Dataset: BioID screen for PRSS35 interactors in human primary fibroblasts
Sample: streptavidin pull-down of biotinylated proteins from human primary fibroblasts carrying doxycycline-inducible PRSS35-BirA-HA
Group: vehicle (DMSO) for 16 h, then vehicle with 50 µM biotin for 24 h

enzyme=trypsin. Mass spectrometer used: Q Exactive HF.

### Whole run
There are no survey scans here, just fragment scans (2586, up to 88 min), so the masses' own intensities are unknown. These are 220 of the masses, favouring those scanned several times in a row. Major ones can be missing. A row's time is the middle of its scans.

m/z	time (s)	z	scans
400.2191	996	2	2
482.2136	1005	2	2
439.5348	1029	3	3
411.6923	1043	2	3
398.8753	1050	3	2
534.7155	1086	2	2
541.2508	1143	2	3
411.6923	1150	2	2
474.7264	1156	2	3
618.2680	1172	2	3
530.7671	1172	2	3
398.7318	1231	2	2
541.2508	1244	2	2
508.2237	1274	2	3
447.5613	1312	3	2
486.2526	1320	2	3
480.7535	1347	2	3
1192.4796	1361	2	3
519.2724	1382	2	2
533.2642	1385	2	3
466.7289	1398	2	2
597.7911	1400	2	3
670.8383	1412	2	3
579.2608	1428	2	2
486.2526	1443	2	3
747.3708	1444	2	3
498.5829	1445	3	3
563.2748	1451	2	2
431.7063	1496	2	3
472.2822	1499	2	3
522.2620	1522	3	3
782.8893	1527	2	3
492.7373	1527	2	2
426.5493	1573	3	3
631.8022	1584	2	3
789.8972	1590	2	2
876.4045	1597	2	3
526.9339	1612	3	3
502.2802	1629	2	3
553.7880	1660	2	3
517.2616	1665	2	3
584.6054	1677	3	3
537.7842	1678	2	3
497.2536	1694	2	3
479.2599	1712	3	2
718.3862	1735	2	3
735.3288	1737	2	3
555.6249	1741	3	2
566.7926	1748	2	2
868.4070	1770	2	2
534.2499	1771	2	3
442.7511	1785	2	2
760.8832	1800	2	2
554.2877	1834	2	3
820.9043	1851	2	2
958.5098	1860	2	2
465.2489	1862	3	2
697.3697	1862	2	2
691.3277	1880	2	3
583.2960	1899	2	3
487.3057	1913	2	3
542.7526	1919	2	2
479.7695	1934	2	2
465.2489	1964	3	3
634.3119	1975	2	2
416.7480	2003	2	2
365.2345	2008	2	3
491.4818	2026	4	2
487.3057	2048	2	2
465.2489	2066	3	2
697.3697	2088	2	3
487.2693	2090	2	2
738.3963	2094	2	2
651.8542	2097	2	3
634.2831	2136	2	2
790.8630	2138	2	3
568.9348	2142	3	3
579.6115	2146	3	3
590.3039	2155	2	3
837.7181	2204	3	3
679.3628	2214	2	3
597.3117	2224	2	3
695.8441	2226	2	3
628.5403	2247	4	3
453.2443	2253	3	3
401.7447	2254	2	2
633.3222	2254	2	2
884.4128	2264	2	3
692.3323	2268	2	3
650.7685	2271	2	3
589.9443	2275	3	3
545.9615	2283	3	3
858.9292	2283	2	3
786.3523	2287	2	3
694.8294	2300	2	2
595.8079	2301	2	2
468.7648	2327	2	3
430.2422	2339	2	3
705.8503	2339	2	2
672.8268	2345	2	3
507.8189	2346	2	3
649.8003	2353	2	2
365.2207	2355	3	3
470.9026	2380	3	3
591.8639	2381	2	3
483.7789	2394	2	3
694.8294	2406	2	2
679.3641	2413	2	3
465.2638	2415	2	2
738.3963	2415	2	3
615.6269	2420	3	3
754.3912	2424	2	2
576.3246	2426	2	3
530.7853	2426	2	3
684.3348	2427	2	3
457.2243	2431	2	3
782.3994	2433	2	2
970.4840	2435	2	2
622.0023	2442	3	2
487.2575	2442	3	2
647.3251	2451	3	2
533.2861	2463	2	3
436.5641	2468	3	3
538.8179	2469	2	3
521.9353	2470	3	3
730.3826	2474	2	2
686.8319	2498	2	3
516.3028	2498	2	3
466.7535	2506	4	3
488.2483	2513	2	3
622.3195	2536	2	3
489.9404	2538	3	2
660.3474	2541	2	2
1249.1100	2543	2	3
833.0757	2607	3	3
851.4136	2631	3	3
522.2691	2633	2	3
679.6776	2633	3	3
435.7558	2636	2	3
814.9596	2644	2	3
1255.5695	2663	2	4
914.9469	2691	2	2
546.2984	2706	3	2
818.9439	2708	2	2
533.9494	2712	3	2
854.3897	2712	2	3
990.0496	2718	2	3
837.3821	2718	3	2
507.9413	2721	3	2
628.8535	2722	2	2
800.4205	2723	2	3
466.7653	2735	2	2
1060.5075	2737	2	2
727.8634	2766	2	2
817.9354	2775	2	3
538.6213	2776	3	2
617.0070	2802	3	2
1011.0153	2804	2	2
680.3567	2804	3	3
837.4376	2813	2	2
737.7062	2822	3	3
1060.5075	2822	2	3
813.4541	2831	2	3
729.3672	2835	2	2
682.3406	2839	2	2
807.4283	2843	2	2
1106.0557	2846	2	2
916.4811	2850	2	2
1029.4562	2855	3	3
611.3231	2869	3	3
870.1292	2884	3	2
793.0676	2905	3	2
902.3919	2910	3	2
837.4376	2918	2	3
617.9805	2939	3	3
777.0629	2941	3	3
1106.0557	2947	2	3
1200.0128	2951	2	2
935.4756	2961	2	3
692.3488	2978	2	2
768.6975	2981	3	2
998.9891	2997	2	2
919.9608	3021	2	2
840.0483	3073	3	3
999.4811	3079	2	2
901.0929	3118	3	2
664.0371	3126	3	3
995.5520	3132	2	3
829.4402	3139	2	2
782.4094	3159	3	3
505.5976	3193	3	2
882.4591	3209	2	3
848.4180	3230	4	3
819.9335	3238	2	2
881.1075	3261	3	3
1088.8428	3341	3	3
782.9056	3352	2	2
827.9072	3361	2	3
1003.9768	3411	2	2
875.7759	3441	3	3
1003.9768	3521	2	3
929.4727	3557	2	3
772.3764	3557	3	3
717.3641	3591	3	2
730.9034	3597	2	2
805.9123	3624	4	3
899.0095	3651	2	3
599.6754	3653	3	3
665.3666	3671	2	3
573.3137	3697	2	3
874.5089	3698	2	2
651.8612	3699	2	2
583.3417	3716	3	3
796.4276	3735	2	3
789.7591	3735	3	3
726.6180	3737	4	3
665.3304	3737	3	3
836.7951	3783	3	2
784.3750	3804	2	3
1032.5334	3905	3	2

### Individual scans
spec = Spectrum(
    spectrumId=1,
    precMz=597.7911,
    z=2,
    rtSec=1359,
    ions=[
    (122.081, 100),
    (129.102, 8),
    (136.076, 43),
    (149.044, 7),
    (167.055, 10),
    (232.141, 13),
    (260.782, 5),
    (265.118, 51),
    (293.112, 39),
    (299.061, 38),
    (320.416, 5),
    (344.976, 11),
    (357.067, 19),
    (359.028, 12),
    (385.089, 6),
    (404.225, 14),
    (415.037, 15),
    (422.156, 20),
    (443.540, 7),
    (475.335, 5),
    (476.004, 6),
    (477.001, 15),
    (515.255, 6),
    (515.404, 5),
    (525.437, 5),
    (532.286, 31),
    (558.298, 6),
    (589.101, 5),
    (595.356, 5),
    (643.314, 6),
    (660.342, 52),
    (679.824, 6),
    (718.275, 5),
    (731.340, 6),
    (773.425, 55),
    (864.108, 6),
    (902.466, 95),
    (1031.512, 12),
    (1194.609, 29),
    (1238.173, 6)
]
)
Peaks accounted for: y8 902.47 | y7 773.43 | y6 660.34 | a2 265.12 | imm Y 136.08 | b2 293.11 | y5 532.29 | b3 422.16 | y4 404.23 | y2 232.14 | y9 1031.51 | y5-17 515.26 | y6-17 643.31
Peptide: YEELQQTAGR (0.99)
Source protein: Keratin, type II cytoskeletal 5 (KRT5, P13647) (or a close relative), a common contaminant

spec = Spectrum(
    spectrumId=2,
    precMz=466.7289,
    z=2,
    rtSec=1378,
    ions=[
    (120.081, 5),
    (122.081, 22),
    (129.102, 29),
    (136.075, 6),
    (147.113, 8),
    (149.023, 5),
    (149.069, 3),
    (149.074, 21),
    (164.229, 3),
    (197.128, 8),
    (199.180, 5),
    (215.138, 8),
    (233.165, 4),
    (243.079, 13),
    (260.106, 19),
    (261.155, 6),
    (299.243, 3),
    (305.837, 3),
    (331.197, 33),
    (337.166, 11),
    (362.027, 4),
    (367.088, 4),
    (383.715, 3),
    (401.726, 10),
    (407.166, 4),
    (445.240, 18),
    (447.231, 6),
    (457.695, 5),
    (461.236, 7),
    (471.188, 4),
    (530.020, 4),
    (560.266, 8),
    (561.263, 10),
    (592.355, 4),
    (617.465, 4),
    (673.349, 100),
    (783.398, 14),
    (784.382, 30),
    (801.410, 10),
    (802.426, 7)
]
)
Peaks accounted for: y6 673.35 | y3 331.20 | y7-17 784.38 | y1-18 129.10 | b2 260.11 | y4 445.24 | y7-18 783.40 | b2-17 243.08 | y7 801.41 | y5 560.27 | y1 147.11 | b4-17 471.19
Peptide: MQLDNPSK (0.99)
Source protein: Acetyl-CoA carboxylase 1 (ACACA, Q13085)

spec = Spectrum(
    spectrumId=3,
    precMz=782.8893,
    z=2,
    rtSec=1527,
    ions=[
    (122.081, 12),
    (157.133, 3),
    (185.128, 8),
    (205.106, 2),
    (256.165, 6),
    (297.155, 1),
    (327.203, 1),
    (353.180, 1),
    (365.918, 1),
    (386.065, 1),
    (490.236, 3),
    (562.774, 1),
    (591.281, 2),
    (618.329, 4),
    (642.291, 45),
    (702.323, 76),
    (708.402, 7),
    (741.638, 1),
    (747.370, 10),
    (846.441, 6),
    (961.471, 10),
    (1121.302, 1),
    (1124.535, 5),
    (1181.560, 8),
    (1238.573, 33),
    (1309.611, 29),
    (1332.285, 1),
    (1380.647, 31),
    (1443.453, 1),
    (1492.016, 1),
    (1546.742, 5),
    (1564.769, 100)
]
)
Peaks accounted for: parent 1564.77 | y11 1238.57 | y13 1380.65 | y12 1309.61 | y6 747.37 | y8 961.47 | b2 185.13 | y10 1181.56 | y7 846.44 | b3 256.17 | y9 1124.54 | y5 618.33 | a2 157.13 | y4 490.24 | y10^2 591.28 | b4 327.20 | y9^2 562.77
Peptide: ALAAGGYDVEKNNSR (0.99)
Source protein: Histone H1.5 (H1-5, P16401)

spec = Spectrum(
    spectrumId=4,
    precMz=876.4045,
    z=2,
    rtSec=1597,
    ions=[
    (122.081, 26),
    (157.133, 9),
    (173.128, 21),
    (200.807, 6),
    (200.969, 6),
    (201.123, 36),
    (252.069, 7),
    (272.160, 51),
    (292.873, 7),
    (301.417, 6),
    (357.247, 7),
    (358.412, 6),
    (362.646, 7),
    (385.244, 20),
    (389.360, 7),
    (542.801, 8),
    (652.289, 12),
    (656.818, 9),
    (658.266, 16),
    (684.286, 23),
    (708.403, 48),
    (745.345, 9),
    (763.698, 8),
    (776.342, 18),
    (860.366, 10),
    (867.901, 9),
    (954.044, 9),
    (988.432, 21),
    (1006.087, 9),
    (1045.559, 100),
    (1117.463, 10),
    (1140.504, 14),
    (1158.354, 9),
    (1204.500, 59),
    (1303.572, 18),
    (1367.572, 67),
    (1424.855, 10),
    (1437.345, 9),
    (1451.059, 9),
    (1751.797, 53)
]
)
Peaks accounted for: y11 1367.57 | y10 1204.50 | parent 1751.80 | b3 272.16 | b2 201.12 | y11^2 684.29 | a2 173.13 | y8 988.43 | b4 385.24 | y11-64 1303.57 | y13^2 776.34 | y10-64 1140.50 | y11-64^2 652.29 | y7 860.37 | y9 1117.46 | parent-17^2 867.90 | y6 745.35 | a4 357.25
Peptide: TVAIYSEQDTGQM[Oxidation]HR (0.99)
Source protein: Pyruvate carboxylase, mitochondrial (PC, P11498)

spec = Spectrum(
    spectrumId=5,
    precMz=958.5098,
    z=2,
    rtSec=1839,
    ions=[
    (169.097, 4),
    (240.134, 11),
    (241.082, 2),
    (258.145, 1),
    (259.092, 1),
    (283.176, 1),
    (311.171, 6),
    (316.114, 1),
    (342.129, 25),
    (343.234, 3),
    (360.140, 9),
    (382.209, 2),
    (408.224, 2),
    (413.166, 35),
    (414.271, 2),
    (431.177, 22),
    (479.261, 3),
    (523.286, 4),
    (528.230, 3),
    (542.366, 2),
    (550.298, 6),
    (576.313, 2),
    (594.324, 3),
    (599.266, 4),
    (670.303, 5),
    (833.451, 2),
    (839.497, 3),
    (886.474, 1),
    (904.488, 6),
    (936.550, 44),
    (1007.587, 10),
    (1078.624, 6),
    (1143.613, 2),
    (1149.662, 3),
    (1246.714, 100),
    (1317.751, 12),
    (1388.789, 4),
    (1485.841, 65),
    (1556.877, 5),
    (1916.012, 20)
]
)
Peaks accounted for: y13 1246.71 | y16 1485.84 | y9 936.55 | b4-18 413.17 | b3-18 342.13 | b4 431.18 | parent 1916.01 | y14 1317.75 | internal-APA 240.13 | y10 1007.59 | b3 360.14 | internal-APAA 311.17 | y11 1078.62 | b7 670.30 | y17 1556.88 | b6 599.27 | internal-AP 169.10 | y15 1388.79 | internal-PPAEK 523.29 | internal-PPAEKA 594.32 | internal-PAAPAA 479.26 | y3 343.23 | b5 528.23 | y12 1149.66 | y8 839.50 | internal-PAAPA 408.22 | b2-18 241.08 | y5 542.37 | y4 414.27 | internal-EK 258.15 | b2 259.09
Peptide: [Acetyl]-SETAPAAPAAAPPAEKAPVK (0.99)
Source protein: Histone H1.2 (H1-2, P16403)

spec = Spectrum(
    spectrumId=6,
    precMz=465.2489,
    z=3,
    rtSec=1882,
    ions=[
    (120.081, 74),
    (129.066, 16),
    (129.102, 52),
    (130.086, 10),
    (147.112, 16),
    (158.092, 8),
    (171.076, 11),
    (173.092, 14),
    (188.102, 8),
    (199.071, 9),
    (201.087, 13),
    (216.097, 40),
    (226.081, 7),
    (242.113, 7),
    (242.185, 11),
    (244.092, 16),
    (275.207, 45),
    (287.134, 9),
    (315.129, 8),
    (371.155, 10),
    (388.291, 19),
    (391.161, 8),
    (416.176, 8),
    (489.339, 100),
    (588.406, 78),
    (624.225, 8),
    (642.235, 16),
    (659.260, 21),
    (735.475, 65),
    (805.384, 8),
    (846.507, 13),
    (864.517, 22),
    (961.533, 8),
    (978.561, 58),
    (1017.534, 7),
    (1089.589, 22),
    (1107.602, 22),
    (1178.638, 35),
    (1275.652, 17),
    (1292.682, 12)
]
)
Peaks accounted for: y4 489.34 | y5 588.41 | imm F 120.08 | y6 735.48 | y8 978.56 | y1-18 129.10 | y2 275.21 | b2 216.10 | y10 1178.64 | y7 864.52 | y9-18 1089.59 | y9 1107.60 | b6 659.26 | y3 388.29 | y11-17 1275.65 | internal-EN 244.09 | b6-17 642.24 | y1 147.11 | internal-AE-28 173.09 | y7-18 846.51 | internal-AE 201.09 | y11 1292.68 | internal-IK 242.19 | y1-17 130.09 | b3 287.13 | b2-17 199.07 | y8-17 961.53 | internal-NAE 315.13 | a2 188.10 | b4 416.18 | internal-NEF 391.16 | internal-EN-18 226.08
Peptide: TNAENEFVTIKK (0.99)
Source protein: Keratin, type II cytoskeletal 1 (KRT1, P04264) (or a close relative), a common contaminant

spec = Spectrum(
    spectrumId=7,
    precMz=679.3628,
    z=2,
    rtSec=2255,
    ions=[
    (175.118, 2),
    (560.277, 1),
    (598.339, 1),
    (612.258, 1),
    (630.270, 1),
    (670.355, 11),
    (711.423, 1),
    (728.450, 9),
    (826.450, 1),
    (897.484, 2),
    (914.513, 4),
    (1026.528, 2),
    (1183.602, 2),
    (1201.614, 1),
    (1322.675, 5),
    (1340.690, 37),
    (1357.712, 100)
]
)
Peaks accounted for: parent 1357.71 | parent-18^2 670.36 | y6 728.45 | y8 914.51 | y1 175.12 | y8-17 897.48 | b11 1183.60 | y9-17 1026.53 | b6 630.27 | y7-17 826.45 | y5-17 598.34 | b6-18 612.26 | y6-17 711.42
Peptide: QSVEADINGLRR (0.90)
Source protein: Keratin, type I cytoskeletal 10 (KRT10, P13645) (or a close relative), a common contaminant

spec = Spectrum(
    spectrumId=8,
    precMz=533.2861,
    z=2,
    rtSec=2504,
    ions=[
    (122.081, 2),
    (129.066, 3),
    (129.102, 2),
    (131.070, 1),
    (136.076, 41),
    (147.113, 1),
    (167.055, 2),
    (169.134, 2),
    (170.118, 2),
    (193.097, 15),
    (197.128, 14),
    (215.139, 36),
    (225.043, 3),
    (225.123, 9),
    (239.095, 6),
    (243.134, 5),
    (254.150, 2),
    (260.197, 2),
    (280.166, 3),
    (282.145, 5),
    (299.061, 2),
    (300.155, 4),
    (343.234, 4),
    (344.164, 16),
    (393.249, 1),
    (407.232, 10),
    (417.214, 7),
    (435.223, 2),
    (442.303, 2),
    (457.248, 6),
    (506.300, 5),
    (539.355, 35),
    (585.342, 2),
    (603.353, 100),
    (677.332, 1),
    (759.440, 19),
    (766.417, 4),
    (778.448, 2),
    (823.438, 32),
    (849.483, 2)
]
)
Peaks accounted for: y5 603.35 | imm Y 136.08 | a2 215.14 | y5-64 539.36 | y7 823.44 | y7-64 759.44 | internal-PVM[Oxidation] 344.16 | internal-PV 197.13 | y3 407.23 | b2-18 225.12 | internal-GYPV 417.21 | internal-PVM[Oxidation]I 457.25 | b2 243.13 | b3-18 282.15 | y4 506.30 | b3 300.16 | y3-64 343.23 | y6 766.42 | internal-PV-28 169.13 | y2 260.20 | y1-18 129.10 | y4-64 442.30 | y1 147.11
Peptide: EIGYPVM[Oxidation]IK (0.99)
Source protein: Propionyl-CoA carboxylase alpha chain, mitochondrial (PCCA, P05165)

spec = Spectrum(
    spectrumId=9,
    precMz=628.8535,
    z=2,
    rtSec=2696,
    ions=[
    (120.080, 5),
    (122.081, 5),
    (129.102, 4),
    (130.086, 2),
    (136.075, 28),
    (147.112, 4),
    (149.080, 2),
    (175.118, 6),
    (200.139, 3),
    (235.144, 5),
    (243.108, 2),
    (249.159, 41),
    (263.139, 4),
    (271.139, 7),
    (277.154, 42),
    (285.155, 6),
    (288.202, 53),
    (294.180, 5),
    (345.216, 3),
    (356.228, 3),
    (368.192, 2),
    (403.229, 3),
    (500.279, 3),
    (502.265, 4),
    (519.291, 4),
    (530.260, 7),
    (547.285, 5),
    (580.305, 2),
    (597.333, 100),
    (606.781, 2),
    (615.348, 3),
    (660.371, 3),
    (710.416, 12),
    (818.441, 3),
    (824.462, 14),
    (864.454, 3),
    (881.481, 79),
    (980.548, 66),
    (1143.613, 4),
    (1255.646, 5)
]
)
Peaks accounted for: y5 597.33 | y8 881.48 | y9 980.55 | y2 288.20 | b2 277.15 | a2 249.16 | imm Y 136.08 | y7 824.46 | y6 710.42 | internal-VGN 271.14 | b5-17 530.26 | y1 175.12 | internal-GNL 285.16 | b5 547.29 | internal-YV-28 235.14 | internal-YV 263.14 | a5 519.29 | y10 1143.61 | y3 403.23 | y4 500.28 | y8-17 864.45 | b6 660.37 | y5-17 580.31
Peptide: IYVGNLPPDIR (0.99)
Source protein: Serine/arginine-rich splicing factor 1 (SRSF1, Q07955)

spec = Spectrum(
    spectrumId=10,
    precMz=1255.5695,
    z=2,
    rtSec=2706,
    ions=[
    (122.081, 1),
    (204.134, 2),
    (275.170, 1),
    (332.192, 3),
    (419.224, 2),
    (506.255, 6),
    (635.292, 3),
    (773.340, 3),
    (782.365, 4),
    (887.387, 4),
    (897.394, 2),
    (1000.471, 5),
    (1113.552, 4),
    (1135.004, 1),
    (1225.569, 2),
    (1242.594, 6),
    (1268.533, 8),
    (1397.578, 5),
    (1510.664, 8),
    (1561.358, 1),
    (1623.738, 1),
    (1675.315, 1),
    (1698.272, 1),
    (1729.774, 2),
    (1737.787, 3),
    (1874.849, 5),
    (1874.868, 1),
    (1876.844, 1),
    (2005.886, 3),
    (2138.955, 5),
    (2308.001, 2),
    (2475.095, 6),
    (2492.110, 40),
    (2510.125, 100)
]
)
Peaks accounted for: parent 2510.13 | y13 1268.53 | y15 1510.66 | y6 506.26 | b10 1242.59 | y14 1397.58 | b8 1000.47 | y18 1874.85 | y20 2138.96 | y8 782.37 | b7 887.39 | b9 1113.55 | y17 1737.79 | y7 635.29 | y4 332.19 | b6 773.34 | y5 419.22 | y2 204.13 | y9 897.39 | b10-17 1225.57 | y16 1623.74 | y3 275.17
Peptide: EIETYHNLLEGGQEDFESSGAGK (0.99)
Source protein: Keratin, type I cytoskeletal 9 (KRT9, P35527) (or a close relative), a common contaminant

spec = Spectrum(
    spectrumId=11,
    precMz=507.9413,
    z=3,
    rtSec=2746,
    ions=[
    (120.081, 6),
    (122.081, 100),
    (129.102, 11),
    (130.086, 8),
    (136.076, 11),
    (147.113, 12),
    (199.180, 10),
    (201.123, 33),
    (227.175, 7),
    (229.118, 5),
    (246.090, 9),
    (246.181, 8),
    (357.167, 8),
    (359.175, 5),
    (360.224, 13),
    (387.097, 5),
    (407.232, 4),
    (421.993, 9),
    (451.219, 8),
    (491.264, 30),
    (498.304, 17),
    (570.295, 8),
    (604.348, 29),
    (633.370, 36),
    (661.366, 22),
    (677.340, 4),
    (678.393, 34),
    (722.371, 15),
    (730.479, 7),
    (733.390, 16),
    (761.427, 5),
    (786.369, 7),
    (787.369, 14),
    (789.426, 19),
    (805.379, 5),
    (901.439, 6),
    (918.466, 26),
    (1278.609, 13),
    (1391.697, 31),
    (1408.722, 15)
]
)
Peaks accounted for: a5 633.37 | y11-17 1391.70 | y4 491.26 | y5 604.35 | b7 918.47 | b5 661.37 | b6 789.43 | b4 498.30 | y6 733.39 | y11 1408.72 | y10-17 1278.61 | y3 360.22 | y1 147.11 | imm Y 136.08 | y1-18 129.10 | a2 199.18 | internal-MN 246.09 | y1-17 130.09 | b7-17^2 451.22 | y2 246.18 | b2 227.18 | b7-17 901.44 | internal-LMN 359.18 | a6 761.43
Peptide: LLRDYQELMNVK (0.99)
Source protein: Keratin, type II cytoskeletal 2 epidermal (KRT2, P35908) (or a close relative), a common contaminant

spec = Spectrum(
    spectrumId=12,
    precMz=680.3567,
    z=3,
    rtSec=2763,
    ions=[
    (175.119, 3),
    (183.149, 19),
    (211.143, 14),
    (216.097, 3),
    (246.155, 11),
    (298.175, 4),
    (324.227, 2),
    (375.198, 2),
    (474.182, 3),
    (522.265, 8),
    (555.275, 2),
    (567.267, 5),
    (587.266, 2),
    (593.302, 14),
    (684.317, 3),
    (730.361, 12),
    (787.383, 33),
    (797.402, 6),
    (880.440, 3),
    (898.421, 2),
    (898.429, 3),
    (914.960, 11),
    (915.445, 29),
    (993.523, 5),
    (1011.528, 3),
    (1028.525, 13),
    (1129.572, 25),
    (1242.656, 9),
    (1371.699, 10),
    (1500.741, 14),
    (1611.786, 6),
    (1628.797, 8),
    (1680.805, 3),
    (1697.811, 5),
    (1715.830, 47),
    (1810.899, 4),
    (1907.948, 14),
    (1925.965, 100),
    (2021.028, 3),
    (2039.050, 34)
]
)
Peaks accounted for: y17 1925.97 | y15 1715.83 | parent 2039.05 | y7 787.38 | y8 915.45 | y10 1129.57 | a2 183.15 | b2 211.14 | y5 593.30 | y13 1500.74 | y17-18 1907.95 | y9 1028.53 | y6 730.36 | y16^2 914.96 | y2 246.16 | y12 1371.70 | y11 1242.66 | y14 1628.80 | y4 522.27 | b7 797.40 | b9-18 993.52 | y15-18 1697.81 | internal-PLS 298.18 | y16-18 1810.90 | internal-PLSQEE 684.32 | internal-SQ 216.10 | internal-SQEE 474.18 | b9 1011.53 | y1 175.12 | y8-17 898.42 | y3 375.20 | internal-PLSQE 555.28 | b3 324.23
Peptide: IPLSQEEITLQGHAFEAR (0.99)
Source protein: Methylcrotonoyl-CoA carboxylase subunit alpha, mitochondrial (MCCC1, Q96RQ3)

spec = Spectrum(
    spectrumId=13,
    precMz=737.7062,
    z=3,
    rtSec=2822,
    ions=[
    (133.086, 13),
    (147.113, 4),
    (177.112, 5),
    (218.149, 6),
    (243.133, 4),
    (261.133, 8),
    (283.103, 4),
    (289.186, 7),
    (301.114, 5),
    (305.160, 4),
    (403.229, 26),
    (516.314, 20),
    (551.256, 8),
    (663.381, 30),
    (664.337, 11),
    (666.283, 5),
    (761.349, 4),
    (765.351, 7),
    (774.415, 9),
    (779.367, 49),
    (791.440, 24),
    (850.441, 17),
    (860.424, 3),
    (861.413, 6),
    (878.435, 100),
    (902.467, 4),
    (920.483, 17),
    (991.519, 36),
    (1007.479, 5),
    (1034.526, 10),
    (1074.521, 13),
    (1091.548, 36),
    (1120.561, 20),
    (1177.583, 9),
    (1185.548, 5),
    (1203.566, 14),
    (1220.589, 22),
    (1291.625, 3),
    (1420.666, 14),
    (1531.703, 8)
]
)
Peaks accounted for: b8 878.44 | b7 779.37 | y10 1091.55 | b9 991.52 | y6 663.38 | y4 403.23 | y7 791.44 | y11 1220.59 | b10 1120.56 | y5 516.31 | a8 850.44 | y8 920.48 | y11-17 1203.57 | b13 1420.67 | y10-17 1074.52 | b6 664.34 | y9 1034.53 | b11 1177.58 | y7-17 774.42 | b5 551.26 | b14-17 1531.70 | y3 289.19 | y2 218.15 | b8-17 861.41 | internal-EGN 301.11 | internal-LE 243.13 | y1 147.11 | y8-18 902.47 | internal-EGN-18 283.10 | b12 1291.63 | b8-18 860.42
Peptide: LGEHNIDVLEGNEQFINAAK (0.99)
Source protein: Trypsin (P00761, Sus scrofa), a common contaminant

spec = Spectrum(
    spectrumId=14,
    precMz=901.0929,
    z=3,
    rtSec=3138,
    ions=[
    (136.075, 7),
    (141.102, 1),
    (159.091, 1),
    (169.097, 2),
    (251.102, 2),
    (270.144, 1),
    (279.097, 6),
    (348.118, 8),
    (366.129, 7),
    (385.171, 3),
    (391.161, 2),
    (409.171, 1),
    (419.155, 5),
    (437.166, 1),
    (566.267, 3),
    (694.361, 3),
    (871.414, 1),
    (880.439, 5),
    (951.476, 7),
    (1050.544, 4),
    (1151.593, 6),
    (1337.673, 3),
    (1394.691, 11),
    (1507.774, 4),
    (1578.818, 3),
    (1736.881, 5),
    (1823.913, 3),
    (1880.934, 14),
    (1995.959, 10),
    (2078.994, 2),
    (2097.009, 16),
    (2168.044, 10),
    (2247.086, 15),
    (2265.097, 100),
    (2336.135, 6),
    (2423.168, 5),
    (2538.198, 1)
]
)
Peaks accounted for: y21 2265.10 | y19 2097.01 | y21-18 2247.09 | y17 1880.93 | y11 1394.69 | y20 2168.04 | y18 1995.96 | b3-18 348.12 | y7 951.48 | imm Y 136.08 | b3 366.13 | y9 1151.59 | y22 2336.14 | b2 279.10 | y6 880.44 | y15 1736.88 | y23 2423.17 | b4-18 419.16 | y12 1507.77 | y8 1050.54 | y5 694.36 | y13 1578.82 | y10 1337.67 | y4 566.27 | y16 1823.91 | internal-PATD 385.17 | internal-AP 169.10 | y19-18 2078.99 | a2 251.10 | b4 437.17 | y24 2538.20 | a4 409.17 | internal-PAT 270.14 | internal-AP-28 141.10 | imm W 159.09
Peptide: YDSAPATDGSGTALGWTVAWKNNYR (0.99)
Source protein: Streptavidin (P22629, Streptomyces avidinii), a common contaminant

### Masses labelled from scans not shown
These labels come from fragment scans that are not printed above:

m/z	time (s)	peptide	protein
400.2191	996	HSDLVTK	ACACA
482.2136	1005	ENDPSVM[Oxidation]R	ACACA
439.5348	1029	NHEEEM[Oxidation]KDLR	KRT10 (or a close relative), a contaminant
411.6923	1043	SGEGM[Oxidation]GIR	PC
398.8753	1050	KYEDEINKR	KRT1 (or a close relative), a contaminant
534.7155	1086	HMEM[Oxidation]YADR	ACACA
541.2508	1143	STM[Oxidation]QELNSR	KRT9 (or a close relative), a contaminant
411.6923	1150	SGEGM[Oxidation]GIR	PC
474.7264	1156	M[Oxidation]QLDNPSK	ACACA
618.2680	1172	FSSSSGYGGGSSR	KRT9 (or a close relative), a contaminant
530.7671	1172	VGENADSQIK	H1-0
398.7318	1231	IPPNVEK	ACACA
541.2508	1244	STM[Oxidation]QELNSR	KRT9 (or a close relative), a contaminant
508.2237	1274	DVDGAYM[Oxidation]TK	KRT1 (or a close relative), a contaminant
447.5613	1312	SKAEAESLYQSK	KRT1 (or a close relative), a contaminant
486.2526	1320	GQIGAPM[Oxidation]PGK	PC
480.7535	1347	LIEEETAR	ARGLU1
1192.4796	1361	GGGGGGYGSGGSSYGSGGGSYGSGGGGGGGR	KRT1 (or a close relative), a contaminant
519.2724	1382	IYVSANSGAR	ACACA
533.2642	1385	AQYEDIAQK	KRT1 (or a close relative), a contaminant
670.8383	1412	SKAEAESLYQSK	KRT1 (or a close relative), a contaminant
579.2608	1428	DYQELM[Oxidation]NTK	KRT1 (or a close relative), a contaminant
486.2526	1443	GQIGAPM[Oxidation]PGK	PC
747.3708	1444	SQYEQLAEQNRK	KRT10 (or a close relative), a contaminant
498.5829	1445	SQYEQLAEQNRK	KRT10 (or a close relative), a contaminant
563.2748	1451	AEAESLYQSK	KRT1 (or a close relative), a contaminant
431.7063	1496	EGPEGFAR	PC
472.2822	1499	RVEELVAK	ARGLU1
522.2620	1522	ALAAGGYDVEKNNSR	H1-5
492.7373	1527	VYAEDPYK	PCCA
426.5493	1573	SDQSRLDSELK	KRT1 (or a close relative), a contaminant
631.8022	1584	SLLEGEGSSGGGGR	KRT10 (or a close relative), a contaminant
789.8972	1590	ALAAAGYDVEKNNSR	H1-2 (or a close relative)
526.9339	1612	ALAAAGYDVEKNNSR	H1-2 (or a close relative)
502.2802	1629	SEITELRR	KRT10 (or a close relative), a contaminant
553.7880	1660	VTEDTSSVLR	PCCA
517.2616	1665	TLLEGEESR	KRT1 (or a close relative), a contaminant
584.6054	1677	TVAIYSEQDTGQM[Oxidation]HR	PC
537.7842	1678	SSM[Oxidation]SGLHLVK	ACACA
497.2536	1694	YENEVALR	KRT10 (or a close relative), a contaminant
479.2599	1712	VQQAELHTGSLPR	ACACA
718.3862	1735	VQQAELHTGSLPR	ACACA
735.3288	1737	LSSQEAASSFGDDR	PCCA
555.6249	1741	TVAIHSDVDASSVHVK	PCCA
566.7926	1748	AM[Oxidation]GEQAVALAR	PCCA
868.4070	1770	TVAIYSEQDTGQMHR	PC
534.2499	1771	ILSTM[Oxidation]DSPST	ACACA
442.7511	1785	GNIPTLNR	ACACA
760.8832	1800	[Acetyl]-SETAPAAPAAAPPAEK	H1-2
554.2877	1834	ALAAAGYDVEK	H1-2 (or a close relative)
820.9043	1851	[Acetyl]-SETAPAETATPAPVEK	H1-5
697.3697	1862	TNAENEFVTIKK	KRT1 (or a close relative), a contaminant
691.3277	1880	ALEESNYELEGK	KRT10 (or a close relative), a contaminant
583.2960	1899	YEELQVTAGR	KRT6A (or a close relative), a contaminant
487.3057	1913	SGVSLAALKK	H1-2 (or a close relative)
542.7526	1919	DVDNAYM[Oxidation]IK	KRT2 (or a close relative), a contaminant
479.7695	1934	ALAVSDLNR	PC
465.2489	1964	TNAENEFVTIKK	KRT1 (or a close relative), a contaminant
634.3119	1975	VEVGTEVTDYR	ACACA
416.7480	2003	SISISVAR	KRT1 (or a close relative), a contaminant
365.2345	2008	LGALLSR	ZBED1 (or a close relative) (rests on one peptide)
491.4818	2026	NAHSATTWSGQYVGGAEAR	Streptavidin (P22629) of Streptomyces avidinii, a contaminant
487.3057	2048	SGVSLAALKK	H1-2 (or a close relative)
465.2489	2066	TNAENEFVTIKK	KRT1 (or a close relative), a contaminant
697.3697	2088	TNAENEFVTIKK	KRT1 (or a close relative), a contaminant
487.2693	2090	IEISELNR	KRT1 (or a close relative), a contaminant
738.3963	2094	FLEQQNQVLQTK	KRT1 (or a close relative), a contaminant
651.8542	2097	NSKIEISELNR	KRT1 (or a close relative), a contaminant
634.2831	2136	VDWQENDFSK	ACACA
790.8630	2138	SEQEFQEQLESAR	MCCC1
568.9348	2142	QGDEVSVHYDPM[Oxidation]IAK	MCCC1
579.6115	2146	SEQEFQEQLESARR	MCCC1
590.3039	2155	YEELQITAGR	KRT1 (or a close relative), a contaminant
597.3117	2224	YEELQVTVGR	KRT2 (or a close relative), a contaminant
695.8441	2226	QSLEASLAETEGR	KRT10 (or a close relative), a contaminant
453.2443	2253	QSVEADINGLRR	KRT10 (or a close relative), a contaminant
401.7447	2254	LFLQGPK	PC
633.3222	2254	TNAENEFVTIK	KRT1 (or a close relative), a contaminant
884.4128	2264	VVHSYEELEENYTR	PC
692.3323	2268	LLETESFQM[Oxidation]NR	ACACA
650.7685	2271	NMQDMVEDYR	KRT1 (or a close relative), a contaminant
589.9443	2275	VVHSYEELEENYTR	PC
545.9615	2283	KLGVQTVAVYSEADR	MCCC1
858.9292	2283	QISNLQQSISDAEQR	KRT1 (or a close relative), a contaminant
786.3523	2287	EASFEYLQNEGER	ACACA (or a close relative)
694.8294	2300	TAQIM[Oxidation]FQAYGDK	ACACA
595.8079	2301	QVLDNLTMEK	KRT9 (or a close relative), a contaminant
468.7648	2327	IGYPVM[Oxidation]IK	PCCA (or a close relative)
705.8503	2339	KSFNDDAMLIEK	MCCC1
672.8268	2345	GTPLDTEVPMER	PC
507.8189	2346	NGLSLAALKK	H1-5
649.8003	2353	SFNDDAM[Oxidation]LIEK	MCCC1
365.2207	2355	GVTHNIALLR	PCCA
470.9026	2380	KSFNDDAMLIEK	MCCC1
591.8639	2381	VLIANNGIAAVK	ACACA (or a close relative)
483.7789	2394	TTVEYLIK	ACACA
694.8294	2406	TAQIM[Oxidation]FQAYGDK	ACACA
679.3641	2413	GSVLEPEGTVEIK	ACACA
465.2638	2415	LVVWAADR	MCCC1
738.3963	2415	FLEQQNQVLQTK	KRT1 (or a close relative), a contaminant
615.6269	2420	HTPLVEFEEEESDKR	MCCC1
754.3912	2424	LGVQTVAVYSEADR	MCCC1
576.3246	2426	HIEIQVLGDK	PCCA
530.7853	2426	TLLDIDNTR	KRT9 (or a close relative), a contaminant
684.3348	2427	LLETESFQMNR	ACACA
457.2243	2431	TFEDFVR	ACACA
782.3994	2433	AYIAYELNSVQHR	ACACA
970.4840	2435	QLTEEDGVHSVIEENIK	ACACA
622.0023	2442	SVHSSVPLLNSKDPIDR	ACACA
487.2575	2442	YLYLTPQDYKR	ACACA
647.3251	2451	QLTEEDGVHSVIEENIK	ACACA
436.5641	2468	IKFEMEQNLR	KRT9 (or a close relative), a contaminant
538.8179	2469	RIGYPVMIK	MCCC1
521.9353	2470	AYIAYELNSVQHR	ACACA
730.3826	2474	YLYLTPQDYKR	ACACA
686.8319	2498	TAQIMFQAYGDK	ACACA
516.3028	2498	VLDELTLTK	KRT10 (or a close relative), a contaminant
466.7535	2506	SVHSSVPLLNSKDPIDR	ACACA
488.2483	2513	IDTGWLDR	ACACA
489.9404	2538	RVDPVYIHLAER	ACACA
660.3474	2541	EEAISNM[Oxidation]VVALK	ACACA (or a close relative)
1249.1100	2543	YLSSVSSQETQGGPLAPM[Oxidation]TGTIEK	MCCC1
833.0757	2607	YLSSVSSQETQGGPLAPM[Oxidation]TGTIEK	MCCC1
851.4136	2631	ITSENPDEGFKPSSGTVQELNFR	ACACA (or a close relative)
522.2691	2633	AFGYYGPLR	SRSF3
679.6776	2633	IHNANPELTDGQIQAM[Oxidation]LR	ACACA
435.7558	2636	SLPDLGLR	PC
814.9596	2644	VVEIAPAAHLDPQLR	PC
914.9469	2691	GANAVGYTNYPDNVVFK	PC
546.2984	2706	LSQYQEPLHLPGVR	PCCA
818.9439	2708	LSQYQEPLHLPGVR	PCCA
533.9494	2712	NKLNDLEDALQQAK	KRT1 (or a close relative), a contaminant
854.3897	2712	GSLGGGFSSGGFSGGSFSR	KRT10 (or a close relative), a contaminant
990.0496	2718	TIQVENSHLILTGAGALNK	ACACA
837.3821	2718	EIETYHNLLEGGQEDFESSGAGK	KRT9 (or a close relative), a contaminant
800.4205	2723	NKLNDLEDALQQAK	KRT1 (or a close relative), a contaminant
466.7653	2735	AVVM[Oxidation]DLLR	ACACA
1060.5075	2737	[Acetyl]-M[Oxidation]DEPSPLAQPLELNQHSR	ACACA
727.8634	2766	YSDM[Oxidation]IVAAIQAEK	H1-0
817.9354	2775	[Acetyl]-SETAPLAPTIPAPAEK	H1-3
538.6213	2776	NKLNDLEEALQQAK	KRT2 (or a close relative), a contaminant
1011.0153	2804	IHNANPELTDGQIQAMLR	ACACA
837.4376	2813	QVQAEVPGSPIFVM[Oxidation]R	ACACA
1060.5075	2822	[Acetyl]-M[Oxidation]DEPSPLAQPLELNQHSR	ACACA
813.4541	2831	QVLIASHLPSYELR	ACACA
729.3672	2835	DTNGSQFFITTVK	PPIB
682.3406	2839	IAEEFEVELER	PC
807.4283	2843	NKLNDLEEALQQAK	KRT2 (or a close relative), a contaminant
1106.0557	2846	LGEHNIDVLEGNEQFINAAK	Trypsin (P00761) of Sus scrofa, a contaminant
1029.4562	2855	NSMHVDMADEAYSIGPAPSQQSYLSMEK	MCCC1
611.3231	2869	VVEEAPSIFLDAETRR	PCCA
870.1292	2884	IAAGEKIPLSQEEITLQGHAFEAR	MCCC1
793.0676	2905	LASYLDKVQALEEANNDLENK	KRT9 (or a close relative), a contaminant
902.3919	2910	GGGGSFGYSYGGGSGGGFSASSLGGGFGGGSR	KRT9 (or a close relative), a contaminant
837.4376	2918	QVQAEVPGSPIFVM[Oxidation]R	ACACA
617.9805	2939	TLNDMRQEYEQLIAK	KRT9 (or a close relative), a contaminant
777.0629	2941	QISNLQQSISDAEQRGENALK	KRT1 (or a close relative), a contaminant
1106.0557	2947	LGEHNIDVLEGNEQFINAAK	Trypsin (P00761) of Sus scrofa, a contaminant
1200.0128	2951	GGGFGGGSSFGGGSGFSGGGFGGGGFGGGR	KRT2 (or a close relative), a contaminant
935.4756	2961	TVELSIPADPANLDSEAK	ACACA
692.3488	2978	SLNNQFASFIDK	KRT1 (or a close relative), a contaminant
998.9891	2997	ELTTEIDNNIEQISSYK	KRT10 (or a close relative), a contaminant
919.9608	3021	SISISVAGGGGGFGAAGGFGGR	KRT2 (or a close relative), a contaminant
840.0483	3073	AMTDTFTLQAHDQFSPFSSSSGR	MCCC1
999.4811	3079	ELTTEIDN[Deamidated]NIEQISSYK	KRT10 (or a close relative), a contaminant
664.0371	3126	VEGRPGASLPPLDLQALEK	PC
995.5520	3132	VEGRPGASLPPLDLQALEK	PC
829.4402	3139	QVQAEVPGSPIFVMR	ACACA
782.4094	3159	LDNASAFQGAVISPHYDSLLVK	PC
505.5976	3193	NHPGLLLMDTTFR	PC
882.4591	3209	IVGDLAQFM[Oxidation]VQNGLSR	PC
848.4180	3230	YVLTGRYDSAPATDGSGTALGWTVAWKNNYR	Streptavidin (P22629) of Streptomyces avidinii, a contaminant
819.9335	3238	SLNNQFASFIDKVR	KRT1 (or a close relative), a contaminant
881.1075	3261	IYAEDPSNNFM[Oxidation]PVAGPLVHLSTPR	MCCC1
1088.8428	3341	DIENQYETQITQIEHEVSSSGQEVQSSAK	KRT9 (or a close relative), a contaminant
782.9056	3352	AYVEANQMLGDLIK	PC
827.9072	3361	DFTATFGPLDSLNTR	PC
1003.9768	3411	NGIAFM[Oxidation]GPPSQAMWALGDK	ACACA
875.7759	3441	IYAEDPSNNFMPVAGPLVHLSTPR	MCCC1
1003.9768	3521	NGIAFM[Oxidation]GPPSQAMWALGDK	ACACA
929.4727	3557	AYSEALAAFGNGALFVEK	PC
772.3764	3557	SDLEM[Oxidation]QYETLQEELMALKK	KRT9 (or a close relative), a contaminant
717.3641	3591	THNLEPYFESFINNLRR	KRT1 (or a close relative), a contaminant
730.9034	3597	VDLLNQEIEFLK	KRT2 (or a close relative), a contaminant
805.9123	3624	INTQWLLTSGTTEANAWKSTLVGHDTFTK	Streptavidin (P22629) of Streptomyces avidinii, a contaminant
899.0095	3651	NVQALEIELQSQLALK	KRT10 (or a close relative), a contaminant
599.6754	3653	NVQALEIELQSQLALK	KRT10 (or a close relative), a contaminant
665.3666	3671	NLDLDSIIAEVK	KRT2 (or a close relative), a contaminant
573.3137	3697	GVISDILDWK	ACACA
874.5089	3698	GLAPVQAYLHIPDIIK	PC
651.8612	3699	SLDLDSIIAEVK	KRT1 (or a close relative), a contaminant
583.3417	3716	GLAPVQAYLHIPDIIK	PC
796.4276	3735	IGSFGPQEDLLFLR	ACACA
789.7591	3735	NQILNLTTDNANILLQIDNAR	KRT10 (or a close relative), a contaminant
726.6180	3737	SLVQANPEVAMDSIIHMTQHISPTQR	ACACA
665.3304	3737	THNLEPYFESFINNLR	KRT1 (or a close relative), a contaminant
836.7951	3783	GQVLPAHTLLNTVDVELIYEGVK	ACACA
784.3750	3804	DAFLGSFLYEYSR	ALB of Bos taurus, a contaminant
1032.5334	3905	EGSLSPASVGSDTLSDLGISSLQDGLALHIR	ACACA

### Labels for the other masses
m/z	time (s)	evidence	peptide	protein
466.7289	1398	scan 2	MQLDNPSK	ACACA
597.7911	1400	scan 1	YEELQQTAGR	KRT5 (or a close relative), a contaminant
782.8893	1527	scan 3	ALAAGGYDVEKNNSR	H1-5
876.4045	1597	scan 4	TVAIYSEQDTGQM[Oxidation]HR	PC
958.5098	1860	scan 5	[Acetyl]-SETAPAAPAAAPPAEKAPVK	H1-2
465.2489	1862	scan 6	TNAENEFVTIKK	KRT1 (or a close relative), a contaminant
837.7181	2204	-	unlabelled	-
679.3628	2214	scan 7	QSVEADINGLRR	KRT10 (or a close relative), a contaminant
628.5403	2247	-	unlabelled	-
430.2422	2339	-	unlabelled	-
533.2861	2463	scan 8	EIGYPVM[Oxidation]IK	PCCA
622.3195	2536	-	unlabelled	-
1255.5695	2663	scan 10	EIETYHNLLEGGQEDFESSGAGK	KRT9 (or a close relative), a contaminant
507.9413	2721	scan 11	LLRDYQELMNVK	KRT2 (or a close relative), a contaminant
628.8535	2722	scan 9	IYVGNLPPDIR	SRSF1
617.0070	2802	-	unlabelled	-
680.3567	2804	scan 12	IPLSQEEITLQGHAFEAR	MCCC1
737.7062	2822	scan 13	LGEHNIDVLEGNEQFINAAK	Trypsin (P00761) of Sus scrofa, a contaminant
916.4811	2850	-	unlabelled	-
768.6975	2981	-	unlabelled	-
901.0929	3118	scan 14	YDSAPATDGSGTALGWTVAWKNNYR	Streptavidin (P22629) of Streptomyces avidinii, a contaminant

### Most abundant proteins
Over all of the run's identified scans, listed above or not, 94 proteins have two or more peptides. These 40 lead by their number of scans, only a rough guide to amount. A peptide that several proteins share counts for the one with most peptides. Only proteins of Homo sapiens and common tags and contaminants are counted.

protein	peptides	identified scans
Acetyl-CoA carboxylase 1 (ACACA, Q13085)	114	363
Streptavidin (P22629, Streptomyces avidinii), a common contaminant	9	357
Keratin, type II cytoskeletal 1 (KRT1, P04264), a common contaminant	50	244
Pyruvate carboxylase, mitochondrial (PC, P11498)	53	186
Keratin, type I cytoskeletal 10 (KRT10, P13645), a common contaminant	35	172
Methylcrotonoyl-CoA carboxylase subunit alpha, mitochondrial (MCCC1, Q96RQ3)	25	115
Propionyl-CoA carboxylase alpha chain, mitochondrial (PCCA, P05165)	39	113
Keratin, type I cytoskeletal 9 (KRT9, P35527), a common contaminant	30	92
Keratin, type II cytoskeletal 2 epidermal (KRT2, P35908), a common contaminant	29	70
Histone H1.5 (H1-5, P16401)	17	54
Histone H1.2 (H1-2, P16403)	15	48
Trypsin (P00761, Sus scrofa), a common contaminant	6	48
Filamin-A (FLNA, P21333)	31	33
Albumin (ALB, P02769, Bos taurus), a common contaminant	18	28
Myosin-9 (MYH9, P35579)	25	27
Keratin, type II cytoskeletal 5 (KRT5, P13647), a common contaminant	21	27
Histone H1.0 (H1-0, P07305)	9	24
Keratin, type I cytoskeletal 14 (KRT14, P02533), a common contaminant	15	21
Keratin, type II cytoskeletal 6A (KRT6A, P02538), a common contaminant	12	16
Filamin-C (FLNC, Q14315)	15	15
Endoplasmic reticulum chaperone BiP (HSPA5, P11021)	13	15
Desmoplakin (DSP, P15924)	13	13
Hornerin (HRNR, Q86YZ3), a common contaminant	10	12
Plectin (PLEC, Q15149)	11	11
Vimentin (VIM, P08670)	10	11
Protein SON (SON, P18583)	10	11
Actin, cytoplasmic 2 (ACTG1, P63261) (or a close relative)	9	11
Elongation factor 1-alpha 1 (EEF1A1, P68104) (or a close relative)	8	11
Tubulin alpha-1A chain (TUBA1A, Q71U36) (or a close relative)	8	11
Arginine and glutamate-rich protein 1 (ARGLU1, Q9NWB6)	6	11
Zinc finger CCHC domain-containing protein 17 (ZCCHC17, Q9NP64)	8	9
Keratin, type II cytoskeletal 1b (KRT77, Q7Z794), a common contaminant	8	9
Tubulin beta chain (TUBB, P07437)	6	9
Endoplasmin (HSP90B1, P14625)	8	8
Putative RNA-binding protein Luc7-like 2 (LUC7L2, Q9Y383)	8	8
Annexin A2 (ANXA2, P07355)	8	8
Luc7-like protein 3 (LUC7L3, O95232)	6	8
Serine/arginine-rich splicing factor 7 (SRSF7, Q16629)	5	8
Serine/arginine-rich splicing factor 1 (SRSF1, Q07955)	5	7
Histone H1.4 (H1-4, P10412)	4	7